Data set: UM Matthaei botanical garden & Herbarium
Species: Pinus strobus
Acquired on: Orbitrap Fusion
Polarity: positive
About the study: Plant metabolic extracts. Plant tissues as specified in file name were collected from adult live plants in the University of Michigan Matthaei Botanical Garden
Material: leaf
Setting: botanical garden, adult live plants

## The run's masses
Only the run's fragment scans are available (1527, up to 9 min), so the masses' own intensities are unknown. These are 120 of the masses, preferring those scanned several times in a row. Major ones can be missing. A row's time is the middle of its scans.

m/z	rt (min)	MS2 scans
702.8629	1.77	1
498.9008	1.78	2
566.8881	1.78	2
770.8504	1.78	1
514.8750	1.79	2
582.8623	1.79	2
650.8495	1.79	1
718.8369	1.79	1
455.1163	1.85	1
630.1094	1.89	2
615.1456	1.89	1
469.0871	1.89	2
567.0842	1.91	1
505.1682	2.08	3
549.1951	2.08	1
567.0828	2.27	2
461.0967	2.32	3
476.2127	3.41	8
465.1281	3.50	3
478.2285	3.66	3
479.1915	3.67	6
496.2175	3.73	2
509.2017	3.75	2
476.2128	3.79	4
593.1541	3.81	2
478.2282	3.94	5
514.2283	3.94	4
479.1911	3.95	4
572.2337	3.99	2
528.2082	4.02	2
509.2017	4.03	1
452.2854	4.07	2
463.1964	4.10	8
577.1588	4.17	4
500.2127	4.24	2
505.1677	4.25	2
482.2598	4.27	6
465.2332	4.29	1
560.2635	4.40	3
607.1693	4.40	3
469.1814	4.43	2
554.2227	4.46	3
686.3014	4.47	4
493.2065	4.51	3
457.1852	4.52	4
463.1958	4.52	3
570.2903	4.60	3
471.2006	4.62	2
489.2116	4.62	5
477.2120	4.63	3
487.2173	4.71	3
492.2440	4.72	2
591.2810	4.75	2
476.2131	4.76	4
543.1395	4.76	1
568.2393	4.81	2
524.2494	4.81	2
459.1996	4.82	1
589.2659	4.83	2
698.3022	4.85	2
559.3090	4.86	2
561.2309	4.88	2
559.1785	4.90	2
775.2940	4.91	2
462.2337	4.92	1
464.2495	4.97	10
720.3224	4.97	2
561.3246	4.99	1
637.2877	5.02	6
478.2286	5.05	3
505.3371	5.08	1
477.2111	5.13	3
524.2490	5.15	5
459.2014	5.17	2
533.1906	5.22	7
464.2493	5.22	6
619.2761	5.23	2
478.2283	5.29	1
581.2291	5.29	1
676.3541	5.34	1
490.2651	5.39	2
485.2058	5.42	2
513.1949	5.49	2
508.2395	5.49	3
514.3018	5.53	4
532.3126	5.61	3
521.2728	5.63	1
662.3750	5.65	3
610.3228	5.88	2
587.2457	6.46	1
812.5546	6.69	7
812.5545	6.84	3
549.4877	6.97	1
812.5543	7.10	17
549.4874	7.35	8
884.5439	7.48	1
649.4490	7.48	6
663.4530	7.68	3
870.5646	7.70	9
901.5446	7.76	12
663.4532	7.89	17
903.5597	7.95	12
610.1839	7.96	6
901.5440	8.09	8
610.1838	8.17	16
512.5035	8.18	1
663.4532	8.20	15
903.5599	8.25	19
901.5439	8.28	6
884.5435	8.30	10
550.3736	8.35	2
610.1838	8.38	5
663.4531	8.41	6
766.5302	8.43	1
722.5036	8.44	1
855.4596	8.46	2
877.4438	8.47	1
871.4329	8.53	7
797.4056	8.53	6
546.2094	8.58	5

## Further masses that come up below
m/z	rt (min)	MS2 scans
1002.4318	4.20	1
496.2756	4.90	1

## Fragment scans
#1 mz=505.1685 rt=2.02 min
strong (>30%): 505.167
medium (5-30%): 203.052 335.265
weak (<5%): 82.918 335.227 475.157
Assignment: Likely Hovetrichoside A, COc1cc(C(CO)C(OC2OC(CO)C(O)C(O)C2O)c2ccc(O)c(OC)c2)ccc1O or a close isomer (C23H30O11, [M+Na]+). Confidence 0.79.
Structure candidates for C23H30O11 [M+Na]+, most likely first:
Hovetrichoside A, COc1cc(C(CO)C(OC2OC(CO)C(O)C(O)C2O)c2ccc(O)c(OC)c2)ccc1O 0.21
something else 0.79
Annotated peaks:
203.052: C6H12NaO6+
475.157: C22H28NaO10+ loss of CH2O
505.167: C23H30NaO11+ (precursor)

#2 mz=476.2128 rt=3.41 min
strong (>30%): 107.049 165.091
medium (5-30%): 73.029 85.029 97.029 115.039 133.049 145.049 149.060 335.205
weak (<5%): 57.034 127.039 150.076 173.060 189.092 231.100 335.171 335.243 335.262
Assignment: C21H34NO11+; most likely C21H30O11 as [M+NH4]+. No structure assigned. Confidence 1.00. Class: Organooxygen compounds.
Annotated peaks:
73.029: C3H5O2+
85.029: C4H5O2+
97.029: C5H5O2+
107.049: C7H7O+
115.039: C5H7O3+
133.049: C5H9O4+
145.049: C6H9O4+
149.060: C9H9O2+
165.091: C10H13O2+
335.205: C16H31O7+

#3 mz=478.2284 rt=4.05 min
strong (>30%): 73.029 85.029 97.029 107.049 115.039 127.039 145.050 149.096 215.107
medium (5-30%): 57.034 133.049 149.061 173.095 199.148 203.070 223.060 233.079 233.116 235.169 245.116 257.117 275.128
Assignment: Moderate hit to 4-(4-Hydroxyphenyl)-2-butanyl 6-O-[(4xi)-alpha-L-threo-pentofuranosyl]-beta-D-glucopyranoside, CC(CCc1ccc(O)cc1)OC1OC(COC2OC(CO)C(O)C2O)C(O)C(O)C1O; C21H32O11 as [M+NH4]+. The formula is firmer than the structure. Compound class: Fatty Acyls.
Annotated peaks:
73.029: C3H5O2+
85.029: C4H5O2+
97.029: C5H5O2+
107.049: C7H7O+
115.039: C5H7O3+
127.039: C6H7O3+
133.049: C5H9O4+
145.050: C6H9O4+
149.096: C10H13O+
173.095: C12H13O+
203.070: C12H11O3+
215.107: C14H15O2+
223.060: C11H11O5+
257.117: C16H17O3+

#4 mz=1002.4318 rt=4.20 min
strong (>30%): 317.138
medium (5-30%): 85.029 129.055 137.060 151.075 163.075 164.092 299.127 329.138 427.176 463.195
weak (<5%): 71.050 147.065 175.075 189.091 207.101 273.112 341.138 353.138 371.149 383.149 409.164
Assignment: Likely Massonianoside B, COc1cc(C2Oc3c(O)cc(CCCO)cc3C2CO)ccc1OC1OC(C)C(O)C(O)C1O or a close isomer (C25H32O10, [2M+NH4]+). This ion alone may not settle the call. Confidence 0.82.
Annotated peaks:
71.050: C4H7O+
85.029: C4H5O2+
129.055: C6H9O3+
137.060: C8H9O2+
147.065: C6H11O4+
151.075: C9H11O2+
163.075: C10H11O2+
164.092: C6H14NO4+
299.127: C18H19O4+
317.138: C18H21O5+
329.138: C19H21O5+
353.138: C21H21O5+
383.149: C22H23O6+
409.164: C24H25O6+
427.176: C24H27O7+
463.195: C24H31O9+

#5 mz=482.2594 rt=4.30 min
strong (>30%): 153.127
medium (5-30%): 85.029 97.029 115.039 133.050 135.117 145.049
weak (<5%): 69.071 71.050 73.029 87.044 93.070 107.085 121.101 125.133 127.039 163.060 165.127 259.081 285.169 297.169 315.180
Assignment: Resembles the [M+NH4]+ spectrum of a known compound (CC(O)C=CC1C(C)CC(OC2OC(COC3OCC(O)(CO)C3O)C(O)C(O)C2O)CC1(C)C, m/z 524.3065); the precursor differs by -C3H6. Formula C21H36O11, [M+NH4]+. The formula is firmer than the structure.
Annotated peaks:
69.071: C5H9+
85.029: C4H5O2+
87.044: C4H7O2+
93.070: C7H9+
97.029: C5H5O2+
107.085: C8H11+
115.039: C5H7O3+
121.101: C9H13+
127.039: C6H7O3+
133.050: C5H9O4+
135.117: C10H15+
145.049: C6H9O4+
153.127: C10H17O+
163.060: C6H11O5+
259.081: C11H15O7+
285.169: C15H25O5+
315.180: C16H27O6+

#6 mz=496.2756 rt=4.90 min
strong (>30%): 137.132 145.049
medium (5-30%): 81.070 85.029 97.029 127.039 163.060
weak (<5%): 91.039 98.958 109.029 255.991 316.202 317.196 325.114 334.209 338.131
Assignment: Tentatively Jasminoside N, CC(C)=CCCC(C)=CCOC1OC(COC2OC(CO)C(O)C(O)C2O)C(O)C(O)C1O or a related isomer (C22H38O11, [M+NH4]+). Confidence 0.51. Class: Prenol lipids.
Structure candidates for C22H38O11 [M+NH4]+, most likely first:
Jasminoside N, CC(C)=CCCC(C)=CCOC1OC(COC2OC(CO)C(O)C(O)C2O)C(O)C(O)C1O 0.12
C=CC(C)(CCC=C(C)C)OC1OC(CO)C(OC2OC(CO)C(O)C(O)C2O)C(O)C1O 0.09
CC(C)=CCCC(C)=CCOC1OC(CO)C(OC2OC(CO)C(O)C(O)C2O)C(O)C1O 0.06
C=CC(C)(CCC=C(C)C)OC1OC(COC2OC(CO)C(O)C(O)C2O)C(O)C(O)C1O (in silico) 0.03
something else 0.70
Annotated peaks:
81.070: C6H9+
85.029: C4H5O2+
97.029: C5H5O2+
127.039: C6H7O3+
137.132: C10H17+
145.049: C6H9O4+
163.060: C6H11O5+

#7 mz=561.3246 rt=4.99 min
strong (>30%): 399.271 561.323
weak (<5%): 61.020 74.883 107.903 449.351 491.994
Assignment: Tentatively CCCCCCCCCCCCCCOC1OC(CO)C(OC2OC(CO)C(O)C(O)C2O)C(O)C1O or a related isomer (C26H50O11, [M+Na]+). Confidence 0.57.
Annotated peaks:
399.271: C20H40NaO6+
561.323: C26H50NaO11+ (precursor)

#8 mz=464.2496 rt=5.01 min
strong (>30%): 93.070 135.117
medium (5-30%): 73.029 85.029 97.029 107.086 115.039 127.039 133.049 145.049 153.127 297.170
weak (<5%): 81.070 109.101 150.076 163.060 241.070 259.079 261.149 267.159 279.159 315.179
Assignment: Putatively [(1S,5R)-6,6-Dimethylbicyclo[3.1.1]hept-2-en-2-yl]methyl 6-O-alpha-L-arabinopyranosyl-beta-D-glucopyranoside (C21H34O10, [M+NH4]+): CC1(C)C2CC=C(COC3OC(COC4OCC(O)C(O)C4O)C(O)C(O)C3O)C1C2 Regioisomers cannot be ruled out by MS2. Class: Lipids and lipid-like molecules > Prenol lipids.
Annotated peaks:
73.029: C3H5O2+
85.029: C4H5O2+
93.070: C7H9+
97.029: C5H5O2+
107.086: C8H11+
115.039: C5H7O3+
127.039: C6H7O3+
133.049: C5H9O4+
135.117: C10H15+
145.049: C6H9O4+
150.076: C5H12NO4+
153.127: C10H17O+
163.060: C6H11O5+
241.070: C11H13O6+
267.159: C15H23O4+
297.170: C16H25O5+

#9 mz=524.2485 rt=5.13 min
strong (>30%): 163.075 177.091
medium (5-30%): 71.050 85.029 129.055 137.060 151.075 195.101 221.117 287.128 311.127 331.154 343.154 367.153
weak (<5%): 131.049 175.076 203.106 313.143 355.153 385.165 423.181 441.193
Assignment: Likely Icariside E4, COc1cc(C2Oc3c(OC)cc(CCCO)cc3C2CO)ccc1OC1OC(C)C(O)C(O)C1O or a close isomer (C26H34O10, [M+NH4]+). Confidence 0.80.
Structure candidates for C26H34O10 [M+NH4]+, most likely first:
Icariside E4, COc1cc(C2Oc3c(OC)cc(CCCO)cc3C2CO)ccc1OC1OC(C)C(O)C(O)C1O 0.24
Dihydrodehydrodiconiferyl alcohol 9-O-, COc1cc(C2Oc3c(OC)cc(CCCO)cc3C2COC2OC(C)C(O)C(O)C2O)ccc1O 0.10
COc1ccc(C2Oc3c(OC)cc(CCCO)cc3C2COC2OC(C)C(O)C(O)C2O)cc1O 0.07
something else 0.59
Annotated peaks:
71.050: C4H7O+
85.029: C4H5O2+
129.055: C6H9O3+
137.060: C8H9O2+
151.075: C9H11O2+
163.075: C10H11O2+
177.091: C11H13O2+
195.101: C11H15O3+
221.117: C13H17O3+
287.128: C17H19O4+
313.143: C19H21O4+
331.154: C19H23O5+
343.154: C20H23O5+

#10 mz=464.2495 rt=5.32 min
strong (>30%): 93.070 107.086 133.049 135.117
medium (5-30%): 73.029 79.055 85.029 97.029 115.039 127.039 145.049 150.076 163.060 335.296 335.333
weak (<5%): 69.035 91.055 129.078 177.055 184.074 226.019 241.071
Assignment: Level 3: C21H34O10 | [M+NH4]+ | CC1(C)C2CC=C(COC3OC(COC4OCC(O)(CO)C4O)C(O)C(O)C3O)C1C2 or isomer The spectrum does not separate it from [(1S,5R)-6,6-Dimethylbicyclo[3.1.1]hept-2-en-2-yl]methyl 6-O-alpha-L-arabinopyranosyl-beta-D-glucopyranoside (CC1(C)C2CC=C(COC3OC(COC4OCC(O)C(O)C4O)C(O)C(O)C3O)C1C2). Class: Lipids and lipid-like molecules > Prenol lipids.
Annotated peaks:
69.035: C4H5O+
79.055: C6H7+
85.029: C4H5O2+
93.070: C7H9+
97.029: C5H5O2+
107.086: C8H11+
115.039: C5H7O3+
127.039: C6H7O3+
133.049: C5H9O4+
135.117: C10H15+
145.049: C6H9O4+
150.076: C5H12NO4+
163.060: C6H11O5+
241.071: C11H13O6+

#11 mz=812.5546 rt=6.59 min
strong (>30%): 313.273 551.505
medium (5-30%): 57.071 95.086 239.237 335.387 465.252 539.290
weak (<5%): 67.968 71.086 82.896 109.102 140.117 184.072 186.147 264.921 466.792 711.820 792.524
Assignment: The fragments point to sulfoquinovosyldiacylglycerol: SQDG 16:0_16:0, C41H78O12S, [M+NH4]+.
Annotated peaks:
57.071: C4H9+
71.086: C5H11+
95.086: C7H11+
109.102: C8H13+
239.237: C16H31O+
313.273: C19H37O3+
465.252: C22H41O8S+
539.290: C25H47O10S+
551.505: C35H67O4+

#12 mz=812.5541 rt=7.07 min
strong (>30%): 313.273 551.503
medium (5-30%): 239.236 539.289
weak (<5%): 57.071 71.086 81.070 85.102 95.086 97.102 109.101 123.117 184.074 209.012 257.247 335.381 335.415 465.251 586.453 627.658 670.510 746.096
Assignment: SQDG 16:0_16:0, C41H78O12S, [M+NH4]+; sulfoquinovosyldiacylglycerol by its class-specific fragments.
Annotated peaks:
57.071: C4H9+
239.236: C16H31O+
313.273: C19H37O3+
465.251: C22H41O8S+
539.289: C25H47O10S+
551.503: C35H67O4+

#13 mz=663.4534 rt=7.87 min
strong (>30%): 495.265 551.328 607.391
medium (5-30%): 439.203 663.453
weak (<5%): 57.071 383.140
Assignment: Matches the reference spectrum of Tris(2,4-di-tert-butylphenyl)phosphate. Formula C42H63O4P, ion [M+H]+, structure CC(C)(C)c1ccc(OP(=O)(Oc2ccc(C(C)(C)C)cc2C(C)(C)C)Oc2ccc(C(C)(C)C)cc2C(C)(C)C)c(C(C)(C)C)c1. Class: Organic acids and derivatives > Organic phosphoric acids and derivatives.
Annotated peaks:
383.140: C22H24O4P+
439.203: C26H32O4P+
495.265: C30H40O4P+
551.328: C34H48O4P+
607.391: C38H56O4P+ loss of C4H8
663.453: C42H64O4P+ (precursor)

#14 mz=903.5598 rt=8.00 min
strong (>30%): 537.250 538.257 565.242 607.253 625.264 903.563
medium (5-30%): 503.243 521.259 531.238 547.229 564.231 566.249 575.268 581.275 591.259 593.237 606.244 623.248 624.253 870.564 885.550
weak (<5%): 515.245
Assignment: Tentatively C=Cc1c(C)c2cc3nc(c4c5nc(cc6[nH]c(cc1[nH]2)c(C)c6CC)C(C)=C5C(=O)OC4(O)C(=O)OC)C(CCC(=O)OCC=C(C)CCCC(C)CCCC(C)CCCC(C)C)C3C or a related isomer (C55H74N4O7, [M+H]+). Confidence 0.61. Class: Tetrapyrroles and derivatives.
Annotated peaks:
537.250: C32H33N4O4+
547.229: C30H33N3O7+•
565.242: C33H33N4O5+
575.268: C35H35N4O4+
581.275: C34H37N4O5+
591.259: C35H35N4O5+
593.237: C34H33N4O6+
607.253: C35H35N4O6+
623.248: C35H35N4O7+
625.264: C35H37N4O7+
885.550: C55H73N4O6+ loss of H2O
903.563: C55H75N4O7+ (precursor)

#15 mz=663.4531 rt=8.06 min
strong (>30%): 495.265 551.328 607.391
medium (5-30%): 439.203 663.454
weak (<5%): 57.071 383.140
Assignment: Level 2: Tris(2,4-di-tert-butylphenyl)phosphate | C42H63O4P | [M+H]+ | CC(C)(C)c1ccc(OP(=O)(Oc2ccc(C(C)(C)C)cc2C(C)(C)C)Oc2ccc(C(C)(C)C)cc2C(C)(C)C)c(C(C)(C)C)c1. Compound class: Organic acids and derivatives > Organic phosphoric acids and derivatives.
Annotated peaks:
383.140: C22H24O4P+
439.203: C26H32O4P+
495.265: C30H40O4P+
551.328: C34H48O4P+
607.391: C38H56O4P+ loss of C4H8
663.454: C42H64O4P+ (precursor)

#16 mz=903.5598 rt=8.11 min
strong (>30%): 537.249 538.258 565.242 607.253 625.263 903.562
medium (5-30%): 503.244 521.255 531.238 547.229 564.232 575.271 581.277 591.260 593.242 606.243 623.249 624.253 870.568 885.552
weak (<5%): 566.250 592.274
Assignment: Tentatively C=Cc1c(C)c2cc3nc(c4c5nc(cc6[nH]c(cc1[nH]2)c(C)c6CC)C(C)=C5C(=O)OC4(O)C(=O)OC)C(CCC(=O)OCC=C(C)CCCC(C)CCCC(C)CCCC(C)C)C3C or a related isomer (C55H74N4O7, [M+H]+). Confidence 0.61. Class: Tetrapyrroles and derivatives.
Annotated peaks:
537.249: C32H33N4O4+
547.229: C30H33N3O7+•
565.242: C33H33N4O5+
581.277: C34H37N4O5+
591.260: C35H35N4O5+
593.242: C34H33N4O6+
607.253: C35H35N4O6+
623.249: C35H35N4O7+
625.263: C35H37N4O7+
885.552: C55H73N4O6+ loss of H2O
903.562: C55H75N4O7+ (precursor)

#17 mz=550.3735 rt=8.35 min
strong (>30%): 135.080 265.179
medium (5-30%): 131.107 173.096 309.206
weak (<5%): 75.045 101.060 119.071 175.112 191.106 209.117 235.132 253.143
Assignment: Tentatively CCCCOCCOCC(O)COc1ccc(C(C)(C)c2ccc(OCC(O)COCCCC)cc2)cc1 (C31H48O7, [M+NH4]+). Confidence 0.65. Class: Benzene and substituted derivatives.
Structure candidates for C31H48O7 [M+NH4]+, most likely first:
CCCCOCCOCC(O)COc1ccc(C(C)(C)c2ccc(OCC(O)COCCCC)cc2)cc1 0.65
CC(C)COCCOCC(O)COc1ccc(C(C)(C)c2ccc(OCC(O)COCC(C)C)cc2)cc1 (in silico) 0.03
something else 0.32
Annotated peaks:
131.107: C7H15O2+
135.080: C9H11O+
173.096: C12H13O+
253.143: C14H21O4+
265.179: C16H25O3+
309.206: C18H29O4+

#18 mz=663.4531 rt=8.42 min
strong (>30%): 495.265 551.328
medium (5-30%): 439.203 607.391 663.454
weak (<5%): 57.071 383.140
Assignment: Neutral formula C42H63O4P ([M+H]+); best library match Tris(2,4-di-tert-butylphenyl)phosphate, SMILES CC(C)(C)c1ccc(OP(=O)(Oc2ccc(C(C)(C)C)cc2C(C)(C)C)Oc2ccc(C(C)(C)C)cc2C(C)(C)C)c(C(C)(C)C)c1. Class: Organic acids and derivatives / Organic phosphoric acids and derivatives.
Annotated peaks:
383.140: C22H24O4P+
439.203: C26H32O4P+
495.265: C30H40O4P+
551.328: C34H48O4P+
607.391: C38H56O4P+ loss of C4H8
663.454: C42H64O4P+ (precursor)

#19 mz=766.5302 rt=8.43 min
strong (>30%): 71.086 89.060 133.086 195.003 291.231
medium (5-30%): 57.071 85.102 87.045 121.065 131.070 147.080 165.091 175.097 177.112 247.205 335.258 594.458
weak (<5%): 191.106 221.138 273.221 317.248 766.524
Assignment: Tentatively CCCCCCCCCc1ccc(OCCOCCOCCOCCOCCOCCOCCOCCOCCOCCOCCOCCO)cc1 or a related isomer (C39H72O13, [M+NH4]+). Confidence 0.52.
Structure candidates for C39H72O13 [M+NH4]+, most likely first:
CCCCCCCCCc1ccc(OCCOCCOCCOCCOCCOCCOCCOCCOCCOCCOCCOCCO)cc1 0.33
CCCCCCC(C)(C)c1ccc(OCCOCCOCCOCCOCCOCCOCCOCCOCCOCCOCCOCCO)cc1 0.04
something else 0.63
Annotated peaks:
57.071: C4H9+
71.086: C5H11+
85.102: C6H13+
87.045: C4H7O2+
89.060: C4H9O2+
121.065: C8H9O+
131.070: C6H11O3+
133.086: C6H13O3+
147.080: C10H11O+
165.091: C10H13O2+
175.097: C8H15O4+
177.112: C8H17O4+
191.106: C12H15O2+
221.138: C10H21O5+
247.205: C17H27O+
273.221: C19H29O+
291.231: C19H31O2+
335.258: C21H35O3+
594.458: C31H64NO9+
766.524: C39H76NO13+ (precursor)

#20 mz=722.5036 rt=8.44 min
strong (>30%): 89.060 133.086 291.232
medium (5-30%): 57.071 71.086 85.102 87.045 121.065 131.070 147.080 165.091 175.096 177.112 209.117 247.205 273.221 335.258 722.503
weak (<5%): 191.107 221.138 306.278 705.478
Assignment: Tentatively CCCCCCCCCc1ccc(OCCOCCOCCOCCOCCOCCOCCOCCOCCOCCOCCO)cc1 or a related isomer (C37H68O12, [M+NH4]+). Confidence 0.52. Class: Phenol ethers.
Structure candidates for C37H68O12 [M+NH4]+, most likely first:
CCCCCCCCCc1ccc(OCCOCCOCCOCCOCCOCCOCCOCCOCCOCCOCCO)cc1 0.37
CCCCCCC(C)(C)c1ccc(OCCOCCOCCOCCOCCOCCOCCOCCOCCOCCOCCO)cc1 0.11
CCC(C)CCC(CC)c1ccc(OCCOCCOCCOCCOCCOCCOCCOCCOCCOCCOCCO)cc1 0.06
something else 0.46
Annotated peaks:
57.071: C4H9+
71.086: C5H11+
85.102: C6H13+
87.045: C4H7O2+
89.060: C4H9O2+
121.065: C8H9O+
131.070: C6H11O3+
133.086: C6H13O3+
147.080: C10H11O+
165.091: C10H13O2+
175.096: C8H15O4+
177.112: C8H17O4+
209.117: C12H17O3+
221.138: C10H21O5+
247.205: C17H27O+
273.221: C19H29O+
291.232: C19H31O2+
306.278: C20H36NO+
335.258: C21H35O3+
705.478: C37H69O12+ loss of NH3
722.503: C37H72NO12+ (precursor)

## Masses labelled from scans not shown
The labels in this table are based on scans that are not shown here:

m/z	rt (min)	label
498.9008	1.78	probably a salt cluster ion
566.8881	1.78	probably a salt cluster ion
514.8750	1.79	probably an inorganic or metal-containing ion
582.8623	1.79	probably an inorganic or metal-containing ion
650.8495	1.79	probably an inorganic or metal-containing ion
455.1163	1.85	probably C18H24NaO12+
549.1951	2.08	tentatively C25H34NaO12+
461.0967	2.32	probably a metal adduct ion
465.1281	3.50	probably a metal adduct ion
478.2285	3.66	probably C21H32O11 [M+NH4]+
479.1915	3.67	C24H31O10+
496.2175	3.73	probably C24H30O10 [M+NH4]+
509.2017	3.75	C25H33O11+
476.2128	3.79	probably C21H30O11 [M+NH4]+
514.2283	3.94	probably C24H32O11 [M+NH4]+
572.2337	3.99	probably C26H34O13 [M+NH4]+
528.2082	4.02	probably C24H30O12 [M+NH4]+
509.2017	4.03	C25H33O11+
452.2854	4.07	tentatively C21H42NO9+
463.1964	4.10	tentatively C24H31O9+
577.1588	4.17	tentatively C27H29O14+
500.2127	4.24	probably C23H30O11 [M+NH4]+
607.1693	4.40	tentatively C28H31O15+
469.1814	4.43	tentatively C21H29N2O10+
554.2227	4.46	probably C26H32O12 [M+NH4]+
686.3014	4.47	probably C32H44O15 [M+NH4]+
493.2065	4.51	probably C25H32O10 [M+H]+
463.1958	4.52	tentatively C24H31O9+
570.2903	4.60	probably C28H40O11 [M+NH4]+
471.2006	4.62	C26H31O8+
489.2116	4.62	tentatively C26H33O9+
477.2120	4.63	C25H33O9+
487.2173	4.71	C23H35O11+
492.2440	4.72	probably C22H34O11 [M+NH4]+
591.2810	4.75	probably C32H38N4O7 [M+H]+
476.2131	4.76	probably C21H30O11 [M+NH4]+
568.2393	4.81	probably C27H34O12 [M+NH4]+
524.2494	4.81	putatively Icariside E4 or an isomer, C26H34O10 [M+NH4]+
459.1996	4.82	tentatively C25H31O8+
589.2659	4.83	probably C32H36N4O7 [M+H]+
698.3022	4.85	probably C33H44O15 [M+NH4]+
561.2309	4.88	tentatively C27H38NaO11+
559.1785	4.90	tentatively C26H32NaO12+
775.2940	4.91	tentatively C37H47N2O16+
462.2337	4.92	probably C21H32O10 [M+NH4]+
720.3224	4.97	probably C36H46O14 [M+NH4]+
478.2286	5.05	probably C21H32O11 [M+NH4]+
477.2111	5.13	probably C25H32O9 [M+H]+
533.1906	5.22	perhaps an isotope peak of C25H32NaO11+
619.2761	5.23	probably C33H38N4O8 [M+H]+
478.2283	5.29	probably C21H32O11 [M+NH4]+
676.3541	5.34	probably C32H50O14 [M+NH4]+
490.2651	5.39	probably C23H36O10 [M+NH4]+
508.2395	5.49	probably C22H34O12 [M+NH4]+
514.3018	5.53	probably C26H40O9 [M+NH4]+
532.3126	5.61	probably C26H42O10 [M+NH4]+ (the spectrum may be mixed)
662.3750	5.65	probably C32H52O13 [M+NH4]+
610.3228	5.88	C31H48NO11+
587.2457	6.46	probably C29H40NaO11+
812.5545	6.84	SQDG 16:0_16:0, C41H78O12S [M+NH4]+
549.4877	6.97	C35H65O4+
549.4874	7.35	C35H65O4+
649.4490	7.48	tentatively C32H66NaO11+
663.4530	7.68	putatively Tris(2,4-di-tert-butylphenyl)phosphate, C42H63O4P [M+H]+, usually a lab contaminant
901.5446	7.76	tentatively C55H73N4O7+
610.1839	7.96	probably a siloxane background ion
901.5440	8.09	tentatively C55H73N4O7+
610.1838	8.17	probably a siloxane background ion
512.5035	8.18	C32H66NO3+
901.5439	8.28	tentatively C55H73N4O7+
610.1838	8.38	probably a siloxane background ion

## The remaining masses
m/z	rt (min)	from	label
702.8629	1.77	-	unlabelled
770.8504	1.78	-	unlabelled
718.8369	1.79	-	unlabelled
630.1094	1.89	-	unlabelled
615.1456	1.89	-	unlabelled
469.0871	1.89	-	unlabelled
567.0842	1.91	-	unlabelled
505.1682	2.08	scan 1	likely Hovetrichoside A or an isomer, C23H30O11 [M+Na]+
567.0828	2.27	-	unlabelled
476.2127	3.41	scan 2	probably C21H30O11 [M+NH4]+
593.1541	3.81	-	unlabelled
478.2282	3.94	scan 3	tentatively 4-(4-Hydroxyphenyl)-2-butanyl 6-O-[(4xi)-alpha-L-threo-pentofuranosyl]-beta-D-glucopyranoside or an isomer, C21H32O11 [M+NH4]+
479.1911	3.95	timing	probably [M+H-H2O]+ of the molecule that gives 514.2283 (C24H32O11)
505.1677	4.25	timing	probably [M+Na]+ of the molecule that gives 500.2127 (C23H30O11)
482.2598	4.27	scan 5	probably C21H36O11 [M+NH4]+
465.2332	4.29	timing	probably [M+H]+ of the molecule that gives 482.2598 (C21H36O11)
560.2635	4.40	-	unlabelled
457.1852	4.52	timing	probably [M+H-2H2O]+ of the molecule that gives 493.2065 (C25H32O10)
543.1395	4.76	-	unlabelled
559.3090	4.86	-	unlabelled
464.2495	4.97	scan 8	putatively [(1S,5R)-6,6-Dimethylbicyclo[3.1.1]hept-2-en-2-yl]methyl 6-O-alpha-L-arabinopyranosyl-beta-D-glucopyranoside or an isomer, C21H34O10 [M+NH4]+
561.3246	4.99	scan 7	tentatively CCCCCCCCCCCCCCOC1OC(CO)C(OC2OC(CO)C(O)C(O)C2O)C(O)C1O or an isomer, C26H50O11 [M+Na]+
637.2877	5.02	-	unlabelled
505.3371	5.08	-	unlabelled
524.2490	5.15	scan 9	likely Icariside E4 or an isomer, C26H34O10 [M+NH4]+
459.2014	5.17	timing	probably [M+H-H2O]+ of the molecule that gives 477.2111 (C25H32O9)
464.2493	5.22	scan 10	tentatively CC1(C)C2CC=C(COC3OC(COC4OCC(O)(CO)C4O)C(O)C(O)C3O)C1C2 or an isomer, C21H34O10 [M+NH4]+
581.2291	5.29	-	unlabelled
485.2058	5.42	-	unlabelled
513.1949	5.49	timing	probably [M+Na]+ of the molecule that gives 508.2395 (C22H34O12)
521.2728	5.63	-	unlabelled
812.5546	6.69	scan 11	SQDG 16:0_16:0, C41H78O12S [M+NH4]+
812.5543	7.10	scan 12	SQDG 16:0_16:0, C41H78O12S [M+NH4]+
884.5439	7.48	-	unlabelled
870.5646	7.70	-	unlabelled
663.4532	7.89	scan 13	putatively Tris(2,4-di-tert-butylphenyl)phosphate, C42H63O4P [M+H]+, usually a lab contaminant
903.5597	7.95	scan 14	tentatively C=Cc1c(C)c2cc3nc(c4c5nc(cc6[nH]c(cc1[nH]2)c(C)c6CC)C(C)=C5C(=O)OC4(O)C(=O)OC)C(CCC(=O)OCC=C(C)CCCC(C)CCCC(C)CCCC(C)C)C3C or an isomer, C55H74N4O7 [M+H]+
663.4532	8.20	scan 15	putatively Tris(2,4-di-tert-butylphenyl)phosphate, C42H63O4P [M+H]+, usually a lab contaminant
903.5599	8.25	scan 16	tentatively C=Cc1c(C)c2cc3nc(c4c5nc(cc6[nH]c(cc1[nH]2)c(C)c6CC)C(C)=C5C(=O)OC4(O)C(=O)OC)C(CCC(=O)OCC=C(C)CCCC(C)CCCC(C)CCCC(C)C)C3C or an isomer, C55H74N4O7 [M+H]+
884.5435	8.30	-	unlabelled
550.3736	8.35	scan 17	tentatively CCCCOCCOCC(O)COc1ccc(C(C)(C)c2ccc(OCC(O)COCCCC)cc2)cc1, C31H48O7 [M+NH4]+, usually a lab contaminant
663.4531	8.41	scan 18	putatively Tris(2,4-di-tert-butylphenyl)phosphate, C42H63O4P [M+H]+, usually a lab contaminant
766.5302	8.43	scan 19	tentatively CCCCCCCCCc1ccc(OCCOCCOCCOCCOCCOCCOCCOCCOCCOCCOCCOCCO)cc1 or an isomer, C39H72O13 [M+NH4]+, usually a lab contaminant
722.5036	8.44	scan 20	tentatively CCCCCCCCCc1ccc(OCCOCCOCCOCCOCCOCCOCCOCCOCCOCCOCCO)cc1 or an isomer, C37H68O12 [M+NH4]+, usually a lab contaminant
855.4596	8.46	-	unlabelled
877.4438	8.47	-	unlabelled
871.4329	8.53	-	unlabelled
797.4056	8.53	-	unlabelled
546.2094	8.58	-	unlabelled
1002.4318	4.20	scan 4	likely Massonianoside B or an isomer, C25H32O10 [2M+NH4]+
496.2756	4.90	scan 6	tentatively Jasminoside N or an isomer, C22H38O11 [M+NH4]+

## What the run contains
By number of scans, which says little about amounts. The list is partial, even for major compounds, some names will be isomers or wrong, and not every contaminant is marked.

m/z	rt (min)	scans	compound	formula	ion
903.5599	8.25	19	tentatively C=Cc1c(C)c2cc3nc(c4c5nc(cc6[nH]c(cc1[nH]2)c(C)c6CC)C(C)=C5C(=O)OC4(O)C(=O)OC)C(CCC(=O)OCC=C(C)CCCC(C)CCCC(C)CCCC(C)C)C3C or an isomer	C55H74N4O7	[M+H]+
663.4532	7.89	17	putatively Tris(2,4-di-tert-butylphenyl)phosphate, usually a lab contaminant	C42H63O4P	[M+H]+
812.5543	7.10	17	SQDG 16:0_16:0	C41H78O12S	[M+NH4]+
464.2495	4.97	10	putatively [(1S,5R)-6,6-Dimethylbicyclo[3.1.1]hept-2-en-2-yl]methyl 6-O-alpha-L-arabinopyranosyl-beta-D-glucopyranoside or an isomer	C21H34O10	[M+NH4]+
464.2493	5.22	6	tentatively CC1(C)C2CC=C(COC3OC(COC4OCC(O)(CO)C4O)C(O)C(O)C3O)C1C2 or an isomer	C21H34O10	[M+NH4]+
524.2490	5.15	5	likely Icariside E4 or an isomer	C26H34O10	[M+NH4]+
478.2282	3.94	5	tentatively 4-(4-Hydroxyphenyl)-2-butanyl 6-O-[(4xi)-alpha-L-threo-pentofuranosyl]-beta-D-glucopyranoside or an isomer	C21H32O11	[M+NH4]+
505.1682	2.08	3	likely Hovetrichoside A or an isomer	C23H30O11	[M+Na]+
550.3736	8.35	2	tentatively CCCCOCCOCC(O)COc1ccc(C(C)(C)c2ccc(OCC(O)COCCCC)cc2)cc1, usually a lab contaminant	C31H48O7	[M+NH4]+
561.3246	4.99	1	tentatively CCCCCCCCCCCCCCOC1OC(CO)C(OC2OC(CO)C(O)C(O)C2O)C(O)C1O or an isomer	C26H50O11	[M+Na]+
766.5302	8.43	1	tentatively CCCCCCCCCc1ccc(OCCOCCOCCOCCOCCOCCOCCOCCOCCOCCOCCOCCO)cc1 or an isomer, usually a lab contaminant	C39H72O13	[M+NH4]+
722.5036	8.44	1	tentatively CCCCCCCCCc1ccc(OCCOCCOCCOCCOCCOCCOCCOCCOCCOCCOCCO)cc1 or an isomer, usually a lab contaminant	C37H68O12	[M+NH4]+
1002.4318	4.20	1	likely Massonianoside B or an isomer	C25H32O10	[2M+NH4]+
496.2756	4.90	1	tentatively Jasminoside N or an isomer	C22H38O11	[M+NH4]+